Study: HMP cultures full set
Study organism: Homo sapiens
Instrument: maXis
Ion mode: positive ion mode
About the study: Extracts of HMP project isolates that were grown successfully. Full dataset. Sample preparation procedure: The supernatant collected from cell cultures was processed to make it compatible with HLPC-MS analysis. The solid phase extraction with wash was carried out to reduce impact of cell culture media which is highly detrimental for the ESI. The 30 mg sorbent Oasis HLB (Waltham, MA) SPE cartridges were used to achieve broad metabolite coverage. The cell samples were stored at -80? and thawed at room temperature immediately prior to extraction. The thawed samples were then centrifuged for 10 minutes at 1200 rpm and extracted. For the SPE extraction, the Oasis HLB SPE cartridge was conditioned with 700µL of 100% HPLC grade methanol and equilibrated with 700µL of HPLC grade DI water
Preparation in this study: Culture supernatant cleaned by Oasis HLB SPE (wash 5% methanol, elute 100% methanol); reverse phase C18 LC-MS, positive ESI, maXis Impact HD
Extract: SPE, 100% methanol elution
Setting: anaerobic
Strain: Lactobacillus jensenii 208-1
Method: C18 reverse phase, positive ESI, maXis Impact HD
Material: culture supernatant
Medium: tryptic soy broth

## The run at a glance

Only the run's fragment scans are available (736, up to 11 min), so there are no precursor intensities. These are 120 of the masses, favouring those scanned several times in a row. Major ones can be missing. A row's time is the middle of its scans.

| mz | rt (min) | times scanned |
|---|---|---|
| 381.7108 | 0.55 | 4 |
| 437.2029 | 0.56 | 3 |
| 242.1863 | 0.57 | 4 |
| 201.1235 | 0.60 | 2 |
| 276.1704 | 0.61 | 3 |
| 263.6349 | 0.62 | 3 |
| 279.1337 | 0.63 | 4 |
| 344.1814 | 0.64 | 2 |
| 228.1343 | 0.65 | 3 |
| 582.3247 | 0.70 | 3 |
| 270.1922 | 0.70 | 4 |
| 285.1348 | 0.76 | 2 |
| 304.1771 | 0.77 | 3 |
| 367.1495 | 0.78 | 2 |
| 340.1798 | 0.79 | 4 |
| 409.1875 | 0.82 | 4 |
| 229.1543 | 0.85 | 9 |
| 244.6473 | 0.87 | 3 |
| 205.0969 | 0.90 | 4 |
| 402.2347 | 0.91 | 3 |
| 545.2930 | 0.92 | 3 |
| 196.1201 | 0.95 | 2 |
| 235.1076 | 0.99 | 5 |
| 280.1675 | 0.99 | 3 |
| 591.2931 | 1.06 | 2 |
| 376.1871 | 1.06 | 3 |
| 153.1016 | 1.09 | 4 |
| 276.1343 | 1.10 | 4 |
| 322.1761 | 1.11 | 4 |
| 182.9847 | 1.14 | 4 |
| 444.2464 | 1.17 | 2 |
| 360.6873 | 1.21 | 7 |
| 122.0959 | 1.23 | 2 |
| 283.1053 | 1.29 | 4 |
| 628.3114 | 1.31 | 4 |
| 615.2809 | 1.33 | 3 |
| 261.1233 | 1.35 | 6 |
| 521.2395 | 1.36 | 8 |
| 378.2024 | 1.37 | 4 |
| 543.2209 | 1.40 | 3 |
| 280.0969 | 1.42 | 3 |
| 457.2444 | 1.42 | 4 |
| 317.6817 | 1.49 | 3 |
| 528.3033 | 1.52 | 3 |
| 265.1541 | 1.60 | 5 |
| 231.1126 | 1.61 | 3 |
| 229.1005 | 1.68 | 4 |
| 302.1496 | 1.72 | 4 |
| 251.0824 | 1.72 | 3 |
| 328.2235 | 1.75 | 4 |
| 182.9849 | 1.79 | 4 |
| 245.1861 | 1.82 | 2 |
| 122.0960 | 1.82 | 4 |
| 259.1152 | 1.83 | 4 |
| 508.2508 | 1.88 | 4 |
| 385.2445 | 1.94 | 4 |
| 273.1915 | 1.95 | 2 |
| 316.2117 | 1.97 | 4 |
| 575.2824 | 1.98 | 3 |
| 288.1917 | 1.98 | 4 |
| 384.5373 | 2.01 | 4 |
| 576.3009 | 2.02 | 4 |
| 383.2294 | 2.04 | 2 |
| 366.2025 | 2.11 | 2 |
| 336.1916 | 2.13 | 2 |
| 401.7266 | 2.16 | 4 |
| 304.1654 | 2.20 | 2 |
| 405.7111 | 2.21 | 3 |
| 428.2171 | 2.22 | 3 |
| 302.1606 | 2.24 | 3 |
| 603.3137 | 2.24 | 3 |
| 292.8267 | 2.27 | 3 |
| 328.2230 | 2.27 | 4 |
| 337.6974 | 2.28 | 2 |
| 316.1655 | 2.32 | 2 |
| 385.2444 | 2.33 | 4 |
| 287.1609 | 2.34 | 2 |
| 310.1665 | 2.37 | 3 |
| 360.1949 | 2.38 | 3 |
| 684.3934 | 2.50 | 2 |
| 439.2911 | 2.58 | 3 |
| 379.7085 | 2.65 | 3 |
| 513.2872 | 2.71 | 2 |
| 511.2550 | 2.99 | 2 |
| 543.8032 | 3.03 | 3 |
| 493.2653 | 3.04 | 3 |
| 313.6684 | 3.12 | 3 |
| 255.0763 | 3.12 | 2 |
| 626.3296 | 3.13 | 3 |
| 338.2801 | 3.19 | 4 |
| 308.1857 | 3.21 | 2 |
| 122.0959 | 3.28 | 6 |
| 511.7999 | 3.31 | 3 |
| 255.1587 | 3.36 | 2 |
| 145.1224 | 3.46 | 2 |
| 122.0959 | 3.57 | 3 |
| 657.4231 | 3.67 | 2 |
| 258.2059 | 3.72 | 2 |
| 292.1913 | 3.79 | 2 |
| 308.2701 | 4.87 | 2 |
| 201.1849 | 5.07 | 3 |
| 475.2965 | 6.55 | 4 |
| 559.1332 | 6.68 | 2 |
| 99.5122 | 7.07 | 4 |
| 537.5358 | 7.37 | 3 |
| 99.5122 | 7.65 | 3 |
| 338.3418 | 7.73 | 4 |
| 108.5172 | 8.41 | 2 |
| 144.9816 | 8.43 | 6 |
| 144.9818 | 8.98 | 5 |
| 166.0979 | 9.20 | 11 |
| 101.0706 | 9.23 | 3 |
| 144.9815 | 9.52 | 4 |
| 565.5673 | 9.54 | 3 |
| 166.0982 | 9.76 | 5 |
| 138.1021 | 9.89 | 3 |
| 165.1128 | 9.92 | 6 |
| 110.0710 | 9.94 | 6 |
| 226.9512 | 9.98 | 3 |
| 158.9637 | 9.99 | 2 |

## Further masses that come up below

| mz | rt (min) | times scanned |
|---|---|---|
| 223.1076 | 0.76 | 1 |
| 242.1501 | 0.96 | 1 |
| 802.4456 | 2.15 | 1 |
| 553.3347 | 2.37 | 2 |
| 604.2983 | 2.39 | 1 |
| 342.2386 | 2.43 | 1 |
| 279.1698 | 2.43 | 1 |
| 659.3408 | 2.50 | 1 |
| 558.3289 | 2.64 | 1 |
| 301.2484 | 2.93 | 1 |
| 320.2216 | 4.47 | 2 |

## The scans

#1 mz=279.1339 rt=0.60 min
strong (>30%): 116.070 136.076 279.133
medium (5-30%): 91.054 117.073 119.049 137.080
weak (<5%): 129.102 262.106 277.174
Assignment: Putatively tyrosyl-proline (C14H18N2O4, [M+H]+): NC(Cc1ccc(O)cc1)C(=O)N1CCCC1C(=O)O.
Peak formulas, by exact mass:
- 91.054 = C7H7+ benzyl/tropylium
- 116.070 = C5H10NO2+ from *N1CCCC1C(=O)O
- 119.049 = C8H7O+
- 136.076 = C8H10NO+ tyrosine immonium
- 262.106 = C14H16NO4+ loss of NH3
- 279.133 = precursor

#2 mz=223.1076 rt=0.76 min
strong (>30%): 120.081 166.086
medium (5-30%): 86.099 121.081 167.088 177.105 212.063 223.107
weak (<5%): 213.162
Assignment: [M+H]+ of C11H14N2O3; probably Glycyl-phenylalanine, NCC(=O)NC(Cc1ccccc1)C(=O)O or a near isomer. This scan alone may not settle the call.
Peak formulas, by exact mass:
- 120.081 = C8H10N+
- 166.086 = C9H12NO2+ loss of C2H3NO
- 223.107 = precursor

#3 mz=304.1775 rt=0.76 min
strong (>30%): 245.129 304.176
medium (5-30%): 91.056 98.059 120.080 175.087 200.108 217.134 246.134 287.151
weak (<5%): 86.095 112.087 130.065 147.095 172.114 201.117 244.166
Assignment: [M+H]+ of C15H21N5O2; probably N=C(N)NCCCC1NC(=O)C(Cc2ccccc2)NC1=O or a near isomer. Likely class: Carboxylic acids and derivatives.
Peak formulas, by exact mass:
- 86.095 = C5H12N+
- 98.059 = C5H8NO+
- 112.087 = C5H10N3+
- 120.080 = C8H10N+
- 130.065 = C9H8N+
- 175.087 = C10H11N2O+
- 200.108 = C13H14NO+
- 217.134 = C13H17N2O+ loss of C2H5N3O
- 245.129 = C14H17N2O2+ loss of CH5N3
- 287.151 = C15H19N4O2+ loss of NH3
- 304.176 = precursor

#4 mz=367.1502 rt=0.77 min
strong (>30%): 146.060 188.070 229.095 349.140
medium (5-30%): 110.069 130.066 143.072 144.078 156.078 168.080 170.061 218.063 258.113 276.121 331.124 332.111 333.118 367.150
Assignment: [M+H]+ of C17H22N2O7; probably 1-beta-D-Glucopyranosyl-L-tryptophan, NC(Cc1cn(C2OC(CO)C(O)C(O)C2O)c2ccccc12)C(=O)O or a near isomer.
Peak formulas, by exact mass:
- 130.066 = C9H8N+
- 143.072 = C10H9N+•
- 146.060 = C9H8NO+
- 168.080 = C12H10N+
- 170.061 = C11H8NO+
- 188.070 = C11H10NO2+
- 229.095 = C10H15NO5+•
- 258.113 = C15H16NO3+
- 332.111 = C17H18NO6+ loss of H2O + NH3
- 333.118 = C17H19NO6+•
- 349.140 = C17H21N2O6+ loss of H2O
- 367.150 = precursor

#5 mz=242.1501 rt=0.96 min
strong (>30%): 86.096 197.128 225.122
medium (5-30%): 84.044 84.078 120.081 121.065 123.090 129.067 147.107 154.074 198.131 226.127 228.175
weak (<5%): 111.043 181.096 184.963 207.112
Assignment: Tentatively CC(C)CC1NC(=O)C(CCC(N)=O)NC1=O or a related isomer (C11H19N3O3, [M+H]+). Likely class: Carboxylic acids and derivatives.
Peak formulas, by exact mass:
- 84.044 = C4H6NO+
- 86.096 = C5H12N+
- 111.043 = C6H7O2+
- 120.081 = C8H10N+
- 121.065 = C8H9O+
- 123.090 = C7H11N2+
- 129.067 = C5H9N2O2+
- 181.096 = C9H13N2O2+ loss of C2H7NO
- 197.128 = C10H17N2O2+ loss of CH3NO
- 207.112 = C11H15N2O2+ loss of H2O + NH3
- 225.122 = C11H17N2O3+ loss of NH3

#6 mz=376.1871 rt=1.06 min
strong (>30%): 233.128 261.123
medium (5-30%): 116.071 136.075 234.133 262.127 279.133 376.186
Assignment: [M+H]+ of C19H25N3O5; probably Pro-Tyr-Pro, O=C(NC(Cc1ccc(O)cc1)C(=O)N1CCCC1C(=O)O)C1CCCN1 or a near isomer.
Peak formulas, by exact mass:
- 116.071 = C5H10NO2+
- 136.075 = C8H10NO+
- 233.128 = C13H17N2O2+
- 261.123 = C14H17N2O3+
- 279.133 = C14H19N2O4+ loss of C5H7NO
- 376.186 = precursor

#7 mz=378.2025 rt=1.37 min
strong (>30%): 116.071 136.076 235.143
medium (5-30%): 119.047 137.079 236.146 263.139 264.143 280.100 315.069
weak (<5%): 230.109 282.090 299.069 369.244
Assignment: [M+H]+ of C19H27N3O5; probably Tyr-Val-Pro, CC(C)C(NC(=O)C(N)Cc1ccc(O)cc1)C(=O)N1CCCC1C(=O)O or a near isomer. Likely class: Carboxylic acids and derivatives.
Peak formulas, by exact mass:
- 116.071 = C5H10NO2+
- 136.076 = C8H10NO+
- 235.143 = C13H19N2O2+
- 263.139 = C14H19N2O3+

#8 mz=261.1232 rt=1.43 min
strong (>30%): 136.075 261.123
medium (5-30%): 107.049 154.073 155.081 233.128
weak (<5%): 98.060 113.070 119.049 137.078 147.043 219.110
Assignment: [M+H]+ of C14H16N2O3. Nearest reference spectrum cyclo(tyrosyl-prolyl), O=C1C(Cc2ccc(O)cc2)N=C(O)C2CCCN12; the fit is partial, so an isomer is as likely. Class: Organic acids and derivatives / Carboxylic acids and derivatives.
Peak formulas, by exact mass:
- 98.060 = C5H8NO+
- 107.049 = C7H7O+
- 113.070 = C5H9N2O+
- 119.049 = C8H7O+
- 136.075 = C8H10NO+
- 154.073 = C7H10N2O2+•
- 155.081 = C7H11N2O2+
- 233.128 = C13H17N2O2+ loss of CO
- 261.123 = precursor

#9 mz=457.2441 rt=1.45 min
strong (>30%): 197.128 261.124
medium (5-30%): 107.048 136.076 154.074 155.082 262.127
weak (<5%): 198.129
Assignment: Tentatively Mabetailiamide, CC(C)C1NC(=O)C2CCCN2C(=O)C(Cc2ccc(O)cc2)NC(=O)C2CCCN2C1=O or a related isomer (C24H32N4O5, [M+H]+). Likely class: Carboxylic acids and derivatives.
Peak formulas, by exact mass:
- 136.076 = C8H10NO+
- 155.082 = C7H11N2O2+
- 197.128 = C10H17N2O2+
- 261.124 = C14H17N2O3+

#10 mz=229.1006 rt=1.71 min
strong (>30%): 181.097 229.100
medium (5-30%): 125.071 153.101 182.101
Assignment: Tentatively cyclo(methionylpropyl), CSCCC1NC(=O)C2CCCN2C1=O or a related isomer (C10H16N2O2S, [M+H]+).
Peak formulas, by exact mass:
- 125.071 = C6H9N2O+
- 153.101 = C8H13N2O+ loss of C2H4OS
- 181.097 = C9H13N2O2+ loss of CH4S
- 229.100 = precursor

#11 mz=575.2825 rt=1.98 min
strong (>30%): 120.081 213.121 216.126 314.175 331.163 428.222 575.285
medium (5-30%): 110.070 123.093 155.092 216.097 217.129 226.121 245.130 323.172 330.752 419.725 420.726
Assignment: Tentatively NC(=O)CCC(NC(=O)C1CCCN1C(=O)C1CCCN1C(=O)C(N)Cc1ccccc1)C(=O)NC(CO)C(=O)O or a related isomer (C27H38N6O8, [M+H]+). This scan alone may not settle the call.
Peak formulas, by exact mass:
- 110.070 = C5H8N3+
- 120.081 = C8H10N+
- 155.092 = C6H11N4O+
- 213.121 = C8H15N5O2+•
- 216.097 = C8H14N3O4+
- 216.126 = C13H16N2O+•
- 217.129 = C8H17N4O3+
- 226.121 = C15H16NO+
- 245.130 = C14H17N2O2+
- 314.175 = C19H24NO3+
- 428.222 = C26H28N4O2+•
- 575.285 = precursor

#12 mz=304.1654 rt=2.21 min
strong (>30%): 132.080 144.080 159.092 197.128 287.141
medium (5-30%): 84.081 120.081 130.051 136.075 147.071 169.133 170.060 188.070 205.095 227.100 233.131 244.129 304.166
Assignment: Tentatively Val-trp, CC(C)C(N)C(=O)NC(Cc1c[nH]c2ccccc12)C(=O)O or a related isomer (C16H21N3O3, [M+H]+).
Peak formulas, by exact mass:
- 84.081 = C5H10N+
- 120.081 = C8H10N+
- 130.051 = C5H8NO3+
- 132.080 = C9H10N+
- 136.075 = C8H10NO+
- 144.080 = C10H10N+
- 159.092 = C10H11N2+
- 169.133 = C9H17N2O+
- 170.060 = C11H8NO+
- 188.070 = C11H10NO2+
- 197.128 = C10H17N2O2+
- 287.141 = C16H19N2O3+ loss of NH3
- 304.166 = precursor
Chance of each structure for C16H21N3O3 [M+H]+:
- 0.19 Val-trp, CC(C)C(N)C(=O)NC(Cc1c[nH]c2ccccc12)C(=O)O
- 0.17 tryptophylvaline, CC(C)C(NC(=O)C(N)Cc1c[nH]c2ccccc12)C(=O)O
- 0.64 not listed

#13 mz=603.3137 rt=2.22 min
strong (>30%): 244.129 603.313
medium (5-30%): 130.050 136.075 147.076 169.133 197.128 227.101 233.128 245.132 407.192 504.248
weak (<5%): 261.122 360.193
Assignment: [M+H]+ of C29H42N6O8; probably CC(C)C(N)C(=O)N1CCCC1C(=O)NC(Cc1ccc(O)cc1)C(=O)N1CCCC1C(=O)NC(CCC(N)=O)C(=O)O or a near isomer. Likely class: Polypeptides.
Peak formulas, by exact mass:
- 130.050 = C5H8NO3+
- 136.075 = C8H10NO+
- 147.076 = C5H11N2O3+
- 169.133 = C9H17N2O+
- 197.128 = C10H17N2O2+
- 233.128 = C13H17N2O2+
- 244.129 = C10H18N3O4+
- 261.122 = C14H17N2O3+
- 407.192 = C19H27N4O6+
- 603.313 = precursor

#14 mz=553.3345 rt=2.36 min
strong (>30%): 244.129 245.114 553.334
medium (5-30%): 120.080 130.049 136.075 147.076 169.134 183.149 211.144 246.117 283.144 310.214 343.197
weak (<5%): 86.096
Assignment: Tentatively CC(C)CC(N)C(=O)N1CCCC1C(=O)NC(C(=O)N1CCCC1C(=O)NC(CCC(N)=O)C(=O)O)C(C)C or a related isomer (C26H44N6O7, [M+H]+).
Peak formulas, by exact mass:
- 86.096 = C5H12N+
- 120.080 = C8H10N+
- 130.049 = C5H8NO3+
- 136.075 = C8H10NO+
- 147.076 = C5H11N2O3+
- 169.134 = C9H17N2O+
- 183.149 = C10H19N2O+
- 211.144 = C11H19N2O2+
- 244.129 = C10H18N3O4+
- 283.144 = C17H19N2O2+
- 343.197 = C15H27N4O5+
- 553.334 = precursor

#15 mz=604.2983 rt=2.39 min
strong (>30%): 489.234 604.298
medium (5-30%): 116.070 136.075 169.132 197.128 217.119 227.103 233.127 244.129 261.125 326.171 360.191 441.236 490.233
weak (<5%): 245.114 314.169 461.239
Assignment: [M+H]+ of C29H41N5O9; probably beta-casochemotide-1, CC(C)C(NC(=O)C1CCCN1C(=O)C(N)Cc1ccc(O)cc1)C(=O)NC(CCC(=O)O)C(=O)N1CCCC1C(=O)O or a near isomer. Likely class: Polypeptides.
Peak formulas, by exact mass:
- 116.070 = C5H10NO2+
- 136.075 = C8H10NO+
- 197.128 = C10H17N2O2+
- 217.119 = C9H17N2O4+
- 227.103 = C10H15N2O4+
- 233.127 = C13H17N2O2+
- 244.129 = C10H18N3O4+
- 245.114 = C10H17N2O5+
- 261.125 = C14H17N2O3+
- 326.171 = C15H24N3O5+
- 360.191 = C19H26N3O4+
- 461.239 = C23H33N4O6+
- 489.234 = C24H33N4O7+
- 604.298 = precursor

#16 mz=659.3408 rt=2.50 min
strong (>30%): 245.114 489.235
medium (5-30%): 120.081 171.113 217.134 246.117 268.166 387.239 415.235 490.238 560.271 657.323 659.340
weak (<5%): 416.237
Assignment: [M+H]+ of C32H46N6O9; probably CC(NC(=O)C(N)C(C)C)C(=O)N1CCCC1C(=O)NC(Cc1ccccc1)C(=O)N1CCCC1C(=O)NC(CCC(=O)O)C(=O)O or a near isomer. Likely class: Carboxylic acids and derivatives.
Peak formulas, by exact mass:
- 120.081 = C8H10N+
- 171.113 = C8H15N2O2+
- 217.134 = C13H17N2O+
- 268.166 = C13H22N3O3+
- 560.271 = C27H38N5O8+ loss of C5H9NO
- 659.340 = precursor

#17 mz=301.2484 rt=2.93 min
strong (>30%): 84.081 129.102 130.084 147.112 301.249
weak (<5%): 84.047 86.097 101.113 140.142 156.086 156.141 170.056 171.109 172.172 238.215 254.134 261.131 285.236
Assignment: Tentatively Lys-C10:0, CCCCCCCCCC(=O)NC(CCCCN)C(=O)O or a related isomer (C16H32N2O3, [M+H]+). This scan alone may not settle the call.
Peak formulas, by exact mass:
- 84.081 = C5H10N+
- 86.097 = C5H12N+
- 129.102 = C6H13N2O+
- 147.112 = C6H15N2O2+
- 238.215 = C15H28NO+ loss of CH5NO2
- 301.249 = precursor
Chance of each structure for C16H32N2O3 [M+H]+:
- 0.18 Lys-C10:0, CCCCCCCCCC(=O)NC(CCCCN)C(=O)O
- 0.08 C10:0 N-Acyl Lysine, CCCCCCCCCC(=O)NCCCCC(N)C(=O)O
- 0.74 not listed

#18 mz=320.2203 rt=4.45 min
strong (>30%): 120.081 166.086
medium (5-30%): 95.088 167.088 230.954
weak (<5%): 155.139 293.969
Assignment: Tentatively Phe-C10:0, CCCCCCCCCC(=O)NC(Cc1ccccc1)C(=O)O or a related isomer (C19H29NO3, [M+H]+). This scan alone may not settle the call.
Peak formulas, by exact mass:
- 120.081 = C8H10N+
- 166.086 = C9H12NO2+
Chance of each structure for C19H29NO3 [M+H]+:
- 0.39 Phe-C10:0, CCCCCCCCCC(=O)NC(Cc1ccccc1)C(=O)O
- 0.03 2-(3,7-dimethyloctanoylamino)-3-phenylpropanoic acid, CC(C)CCCC(C)CC(=O)NC(Cc1ccccc1)C(=O)O
- 0.58 not listed

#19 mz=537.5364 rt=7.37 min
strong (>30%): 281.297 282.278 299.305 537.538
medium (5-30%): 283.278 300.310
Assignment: Tentatively N-[2-(hexadecanoylamino)ethyl]hexadecanamide, CCCCCCCCCCCCCCCC(=O)NCCNC(=O)CCCCCCCCCCCCCCC or a related isomer (C34H68N2O2, [M+H]+).
Peak formulas, by exact mass:
- 281.297 = C18H37N2+
- 282.278 = C18H36NO+
- 299.305 = C18H39N2O+
- 537.538 = precursor

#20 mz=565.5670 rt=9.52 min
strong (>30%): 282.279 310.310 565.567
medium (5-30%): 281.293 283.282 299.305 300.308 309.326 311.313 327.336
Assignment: [M+H]+ of C36H72N2O2; probably N-[2-(hexadecanoylamino)ethyl]octadecanamide, CCCCCCCCCCCCCCCCCC(=O)NCCNC(=O)CCCCCCCCCCCCCCC or a near isomer. Likely class: Fatty Acyls.
Peak formulas, by exact mass:
- 281.293 = C18H37N2+
- 282.279 = C18H36NO+
- 299.305 = C18H39N2O+
- 309.326 = C20H41N2+
- 310.310 = C20H40NO+
- 327.336 = C20H43N2O+
- 565.567 = precursor

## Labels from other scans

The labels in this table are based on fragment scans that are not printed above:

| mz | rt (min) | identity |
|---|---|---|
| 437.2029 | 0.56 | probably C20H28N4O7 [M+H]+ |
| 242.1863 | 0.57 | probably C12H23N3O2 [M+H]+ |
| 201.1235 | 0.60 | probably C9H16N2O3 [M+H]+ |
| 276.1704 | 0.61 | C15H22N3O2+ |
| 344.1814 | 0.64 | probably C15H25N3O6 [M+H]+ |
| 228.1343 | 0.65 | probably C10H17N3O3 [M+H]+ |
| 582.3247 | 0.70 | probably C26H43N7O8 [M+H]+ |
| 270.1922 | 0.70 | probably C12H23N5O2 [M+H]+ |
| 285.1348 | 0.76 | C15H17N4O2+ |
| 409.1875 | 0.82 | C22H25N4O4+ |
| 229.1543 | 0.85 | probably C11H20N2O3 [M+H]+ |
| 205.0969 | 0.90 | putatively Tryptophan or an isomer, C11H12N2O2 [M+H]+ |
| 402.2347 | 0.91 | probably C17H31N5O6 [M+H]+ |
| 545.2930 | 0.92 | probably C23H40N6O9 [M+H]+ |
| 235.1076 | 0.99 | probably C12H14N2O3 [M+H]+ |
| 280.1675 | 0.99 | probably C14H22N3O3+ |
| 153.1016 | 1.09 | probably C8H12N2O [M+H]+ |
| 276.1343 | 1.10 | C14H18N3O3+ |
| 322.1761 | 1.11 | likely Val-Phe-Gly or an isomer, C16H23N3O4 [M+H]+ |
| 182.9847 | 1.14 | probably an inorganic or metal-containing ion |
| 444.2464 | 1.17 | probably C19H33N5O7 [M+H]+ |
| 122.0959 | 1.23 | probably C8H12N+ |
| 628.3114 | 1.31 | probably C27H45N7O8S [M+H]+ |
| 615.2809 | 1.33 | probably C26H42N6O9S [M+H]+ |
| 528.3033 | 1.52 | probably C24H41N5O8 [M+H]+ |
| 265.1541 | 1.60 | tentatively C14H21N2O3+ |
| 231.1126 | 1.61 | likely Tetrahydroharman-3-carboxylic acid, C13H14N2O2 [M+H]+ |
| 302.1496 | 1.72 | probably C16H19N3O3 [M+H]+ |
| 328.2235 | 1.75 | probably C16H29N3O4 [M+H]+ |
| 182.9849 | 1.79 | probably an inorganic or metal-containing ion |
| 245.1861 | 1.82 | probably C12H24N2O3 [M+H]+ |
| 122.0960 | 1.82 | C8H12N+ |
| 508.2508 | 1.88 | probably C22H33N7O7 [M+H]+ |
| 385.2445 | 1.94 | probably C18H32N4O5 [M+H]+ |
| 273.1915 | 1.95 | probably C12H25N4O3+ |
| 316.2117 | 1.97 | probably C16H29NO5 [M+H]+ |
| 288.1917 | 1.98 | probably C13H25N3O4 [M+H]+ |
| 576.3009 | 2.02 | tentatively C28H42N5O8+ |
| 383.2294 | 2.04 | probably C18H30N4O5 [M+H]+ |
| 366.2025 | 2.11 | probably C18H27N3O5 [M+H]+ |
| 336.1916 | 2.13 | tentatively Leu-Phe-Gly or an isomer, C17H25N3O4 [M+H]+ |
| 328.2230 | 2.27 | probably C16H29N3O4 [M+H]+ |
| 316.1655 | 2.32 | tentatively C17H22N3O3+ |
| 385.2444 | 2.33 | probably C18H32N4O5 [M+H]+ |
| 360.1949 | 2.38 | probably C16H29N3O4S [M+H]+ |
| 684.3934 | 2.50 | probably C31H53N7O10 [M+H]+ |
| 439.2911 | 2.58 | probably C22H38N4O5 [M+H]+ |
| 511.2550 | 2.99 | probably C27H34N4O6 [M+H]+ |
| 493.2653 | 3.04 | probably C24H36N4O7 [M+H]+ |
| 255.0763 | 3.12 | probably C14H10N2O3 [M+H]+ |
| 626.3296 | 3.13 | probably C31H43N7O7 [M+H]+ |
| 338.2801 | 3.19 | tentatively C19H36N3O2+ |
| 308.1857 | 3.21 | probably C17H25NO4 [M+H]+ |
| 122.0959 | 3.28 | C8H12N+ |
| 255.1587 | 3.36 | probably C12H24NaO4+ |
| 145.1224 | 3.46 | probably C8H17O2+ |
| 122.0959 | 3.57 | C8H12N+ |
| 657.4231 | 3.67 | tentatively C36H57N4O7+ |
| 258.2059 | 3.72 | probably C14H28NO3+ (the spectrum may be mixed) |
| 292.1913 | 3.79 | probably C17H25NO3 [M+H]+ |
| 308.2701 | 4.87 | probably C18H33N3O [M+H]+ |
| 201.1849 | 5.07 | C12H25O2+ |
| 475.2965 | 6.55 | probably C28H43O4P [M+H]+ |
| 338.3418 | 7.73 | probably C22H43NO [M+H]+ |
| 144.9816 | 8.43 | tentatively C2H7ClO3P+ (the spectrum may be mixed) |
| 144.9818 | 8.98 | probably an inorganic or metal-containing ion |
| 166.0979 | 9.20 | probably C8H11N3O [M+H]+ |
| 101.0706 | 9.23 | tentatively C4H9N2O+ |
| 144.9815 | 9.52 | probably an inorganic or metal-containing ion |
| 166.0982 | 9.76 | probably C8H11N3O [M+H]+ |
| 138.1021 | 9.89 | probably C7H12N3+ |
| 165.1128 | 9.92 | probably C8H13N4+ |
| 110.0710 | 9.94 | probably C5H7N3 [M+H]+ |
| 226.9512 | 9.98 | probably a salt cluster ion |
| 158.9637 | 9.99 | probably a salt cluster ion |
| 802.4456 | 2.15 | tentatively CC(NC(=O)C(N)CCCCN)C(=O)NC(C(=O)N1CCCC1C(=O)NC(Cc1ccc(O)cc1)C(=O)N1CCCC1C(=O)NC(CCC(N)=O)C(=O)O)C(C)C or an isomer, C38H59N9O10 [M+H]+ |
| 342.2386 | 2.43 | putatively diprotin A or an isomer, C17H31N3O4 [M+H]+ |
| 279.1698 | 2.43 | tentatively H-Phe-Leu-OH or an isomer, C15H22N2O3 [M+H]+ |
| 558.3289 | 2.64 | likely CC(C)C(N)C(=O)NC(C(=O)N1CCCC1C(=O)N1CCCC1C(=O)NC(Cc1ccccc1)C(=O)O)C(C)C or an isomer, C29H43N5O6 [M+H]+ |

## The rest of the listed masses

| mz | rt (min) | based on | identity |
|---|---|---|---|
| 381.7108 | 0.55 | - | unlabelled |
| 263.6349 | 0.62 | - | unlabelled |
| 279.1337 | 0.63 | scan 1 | putatively tyrosyl-proline, C14H18N2O4 [M+H]+ |
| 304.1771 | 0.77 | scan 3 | likely N=C(N)NCCCC1NC(=O)C(Cc2ccccc2)NC1=O or an isomer, C15H21N5O2 [M+H]+ |
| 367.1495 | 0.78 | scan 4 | likely 1-beta-D-Glucopyranosyl-L-tryptophan or an isomer, C17H22N2O7 [M+H]+ |
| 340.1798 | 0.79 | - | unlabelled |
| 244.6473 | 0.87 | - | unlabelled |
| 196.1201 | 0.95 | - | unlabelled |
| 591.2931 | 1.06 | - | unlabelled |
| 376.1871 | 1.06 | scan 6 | likely Pro-Tyr-Pro or an isomer, C19H25N3O5 [M+H]+ |
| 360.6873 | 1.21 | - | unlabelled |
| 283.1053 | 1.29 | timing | probably [M+Na]+ of the molecule that gives 261.1233 (tentatively cyclo(tyrosyl-prolyl) or an isomer) |
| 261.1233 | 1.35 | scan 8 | tentatively cyclo(tyrosyl-prolyl) or an isomer, C14H16N2O3 [M+H]+ |
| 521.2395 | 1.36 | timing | probably [2M+H]+ of the molecule that gives 261.1233 (tentatively cyclo(tyrosyl-prolyl) or an isomer) |
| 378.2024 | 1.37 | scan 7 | likely Tyr-Val-Pro or an isomer, C19H27N3O5 [M+H]+ |
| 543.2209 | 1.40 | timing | probably [2M+Na]+ of the molecule that gives 261.1233 (tentatively cyclo(tyrosyl-prolyl) or an isomer) |
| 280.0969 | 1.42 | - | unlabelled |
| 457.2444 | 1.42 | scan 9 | tentatively Mabetailiamide or an isomer, C24H32N4O5 [M+H]+ |
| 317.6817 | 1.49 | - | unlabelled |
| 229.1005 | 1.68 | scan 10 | tentatively cyclo(methionylpropyl) or an isomer, C10H16N2O2S [M+H]+ |
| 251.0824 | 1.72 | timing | probably [M+Na]+ of the molecule that gives 229.1005 (tentatively cyclo(methionylpropyl) or an isomer) |
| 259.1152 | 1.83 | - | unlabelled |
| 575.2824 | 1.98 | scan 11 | tentatively NC(=O)CCC(NC(=O)C1CCCN1C(=O)C1CCCN1C(=O)C(N)Cc1ccccc1)C(=O)NC(CO)C(=O)O or an isomer, C27H38N6O8 [M+H]+ |
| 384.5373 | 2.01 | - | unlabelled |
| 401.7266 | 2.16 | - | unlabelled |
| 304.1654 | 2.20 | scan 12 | tentatively Val-trp or an isomer, C16H21N3O3 [M+H]+ |
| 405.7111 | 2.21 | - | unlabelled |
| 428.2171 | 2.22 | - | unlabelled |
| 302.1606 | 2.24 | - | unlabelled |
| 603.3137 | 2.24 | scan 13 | likely CC(C)C(N)C(=O)N1CCCC1C(=O)NC(Cc1ccc(O)cc1)C(=O)N1CCCC1C(=O)NC(CCC(N)=O)C(=O)O or an isomer, C29H42N6O8 [M+H]+ |
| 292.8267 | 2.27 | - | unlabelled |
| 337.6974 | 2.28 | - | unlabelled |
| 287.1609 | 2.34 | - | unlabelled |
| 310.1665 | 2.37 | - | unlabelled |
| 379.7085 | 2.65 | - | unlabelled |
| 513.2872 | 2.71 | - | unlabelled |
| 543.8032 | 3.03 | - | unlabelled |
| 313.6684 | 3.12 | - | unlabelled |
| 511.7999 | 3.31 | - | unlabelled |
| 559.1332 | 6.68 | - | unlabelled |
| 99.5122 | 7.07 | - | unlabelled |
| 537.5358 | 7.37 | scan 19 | tentatively N-[2-(hexadecanoylamino)ethyl]hexadecanamide or an isomer, C34H68N2O2 [M+H]+, usually a lab contaminant |
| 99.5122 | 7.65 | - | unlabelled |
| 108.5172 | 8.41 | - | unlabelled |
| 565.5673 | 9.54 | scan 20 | likely N-[2-(hexadecanoylamino)ethyl]octadecanamide or an isomer, C36H72N2O2 [M+H]+, usually a lab contaminant |
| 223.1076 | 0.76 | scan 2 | likely Glycyl-phenylalanine or an isomer, C11H14N2O3 [M+H]+ |
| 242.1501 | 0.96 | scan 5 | tentatively CC(C)CC1NC(=O)C(CCC(N)=O)NC1=O or an isomer, C11H19N3O3 [M+H]+ |
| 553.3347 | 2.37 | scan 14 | tentatively CC(C)CC(N)C(=O)N1CCCC1C(=O)NC(C(=O)N1CCCC1C(=O)NC(CCC(N)=O)C(=O)O)C(C)C or an isomer, C26H44N6O7 [M+H]+ |
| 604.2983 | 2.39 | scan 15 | likely beta-casochemotide-1 or an isomer, C29H41N5O9 [M+H]+ |
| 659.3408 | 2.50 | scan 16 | likely CC(NC(=O)C(N)C(C)C)C(=O)N1CCCC1C(=O)NC(Cc1ccccc1)C(=O)N1CCCC1C(=O)NC(CCC(=O)O)C(=O)O or an isomer, C32H46N6O9 [M+H]+ |
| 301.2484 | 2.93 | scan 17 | tentatively Lys-C10:0 or an isomer, C16H32N2O3 [M+H]+ |
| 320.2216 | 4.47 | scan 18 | tentatively Phe-C10:0 or an isomer, C19H29NO3 [M+H]+ |

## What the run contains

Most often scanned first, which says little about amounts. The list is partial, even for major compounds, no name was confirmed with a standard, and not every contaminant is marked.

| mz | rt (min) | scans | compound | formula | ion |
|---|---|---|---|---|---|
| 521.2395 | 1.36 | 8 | tentatively cyclo(tyrosyl-prolyl) or an isomer | C14H16N2O3 | probably [2M+H]+ |
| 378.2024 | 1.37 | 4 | likely Tyr-Val-Pro or an isomer | C19H27N3O5 | [M+H]+ |
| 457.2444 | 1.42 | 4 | tentatively Mabetailiamide or an isomer | C24H32N4O5 | [M+H]+ |
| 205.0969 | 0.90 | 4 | putatively Tryptophan or an isomer | C11H12N2O2 | [M+H]+ |
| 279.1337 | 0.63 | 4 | putatively tyrosyl-proline | C14H18N2O4 | [M+H]+ |
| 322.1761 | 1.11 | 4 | likely Val-Phe-Gly or an isomer | C16H23N3O4 | [M+H]+ |
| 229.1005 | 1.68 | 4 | tentatively cyclo(methionylpropyl) or an isomer | C10H16N2O2S | [M+H]+ |
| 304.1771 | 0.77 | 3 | likely N=C(N)NCCCC1NC(=O)C(Cc2ccccc2)NC1=O or an isomer | C15H21N5O2 | [M+H]+ |
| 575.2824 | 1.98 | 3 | tentatively NC(=O)CCC(NC(=O)C1CCCN1C(=O)C1CCCN1C(=O)C(N)Cc1ccccc1)C(=O)NC(CO)C(=O)O or an isomer | C27H38N6O8 | [M+H]+ |
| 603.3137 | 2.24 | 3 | likely CC(C)C(N)C(=O)N1CCCC1C(=O)NC(Cc1ccc(O)cc1)C(=O)N1CCCC1C(=O)NC(CCC(N)=O)C(=O)O or an isomer | C29H42N6O8 | [M+H]+ |
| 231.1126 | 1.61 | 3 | likely Tetrahydroharman-3-carboxylic acid | C13H14N2O2 | [M+H]+ |
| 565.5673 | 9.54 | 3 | likely N-[2-(hexadecanoylamino)ethyl]octadecanamide or an isomer, usually a lab contaminant | C36H72N2O2 | [M+H]+ |
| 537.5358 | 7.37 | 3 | tentatively N-[2-(hexadecanoylamino)ethyl]hexadecanamide or an isomer, usually a lab contaminant | C34H68N2O2 | [M+H]+ |
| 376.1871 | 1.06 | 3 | likely Pro-Tyr-Pro or an isomer | C19H25N3O5 | [M+H]+ |
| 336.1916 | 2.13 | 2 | tentatively Leu-Phe-Gly or an isomer | C17H25N3O4 | [M+H]+ |
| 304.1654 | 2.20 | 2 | tentatively Val-trp or an isomer | C16H21N3O3 | [M+H]+ |
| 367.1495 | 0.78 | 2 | likely 1-beta-D-Glucopyranosyl-L-tryptophan or an isomer | C17H22N2O7 | [M+H]+ |
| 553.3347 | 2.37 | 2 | tentatively CC(C)CC(N)C(=O)N1CCCC1C(=O)NC(C(=O)N1CCCC1C(=O)NC(CCC(N)=O)C(=O)O)C(C)C or an isomer | C26H44N6O7 | [M+H]+ |
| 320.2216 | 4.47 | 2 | tentatively Phe-C10:0 or an isomer | C19H29NO3 | [M+H]+ |
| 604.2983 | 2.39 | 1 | likely beta-casochemotide-1 or an isomer | C29H41N5O9 | [M+H]+ |
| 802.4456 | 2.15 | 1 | tentatively CC(NC(=O)C(N)CCCCN)C(=O)NC(C(=O)N1CCCC1C(=O)NC(Cc1ccc(O)cc1)C(=O)N1CCCC1C(=O)NC(CCC(N)=O)C(=O)O)C(C)C or an isomer | C38H59N9O10 | [M+H]+ |
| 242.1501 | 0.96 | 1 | tentatively CC(C)CC1NC(=O)C(CCC(N)=O)NC1=O or an isomer | C11H19N3O3 | [M+H]+ |
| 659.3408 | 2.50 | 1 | likely CC(NC(=O)C(N)C(C)C)C(=O)N1CCCC1C(=O)NC(Cc1ccccc1)C(=O)N1CCCC1C(=O)NC(CCC(=O)O)C(=O)O or an isomer | C32H46N6O9 | [M+H]+ |
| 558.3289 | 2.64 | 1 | likely CC(C)C(N)C(=O)NC(C(=O)N1CCCC1C(=O)N1CCCC1C(=O)NC(Cc1ccccc1)C(=O)O)C(C)C or an isomer | C29H43N5O6 | [M+H]+ |
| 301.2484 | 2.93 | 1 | tentatively Lys-C10:0 or an isomer | C16H32N2O3 | [M+H]+ |
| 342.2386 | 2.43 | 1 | putatively diprotin A or an isomer | C17H31N3O4 | [M+H]+ |
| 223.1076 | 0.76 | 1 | likely Glycyl-phenylalanine or an isomer | C11H14N2O3 | [M+H]+ |
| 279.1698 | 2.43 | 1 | tentatively H-Phe-Leu-OH or an isomer | C15H22N2O3 | [M+H]+ |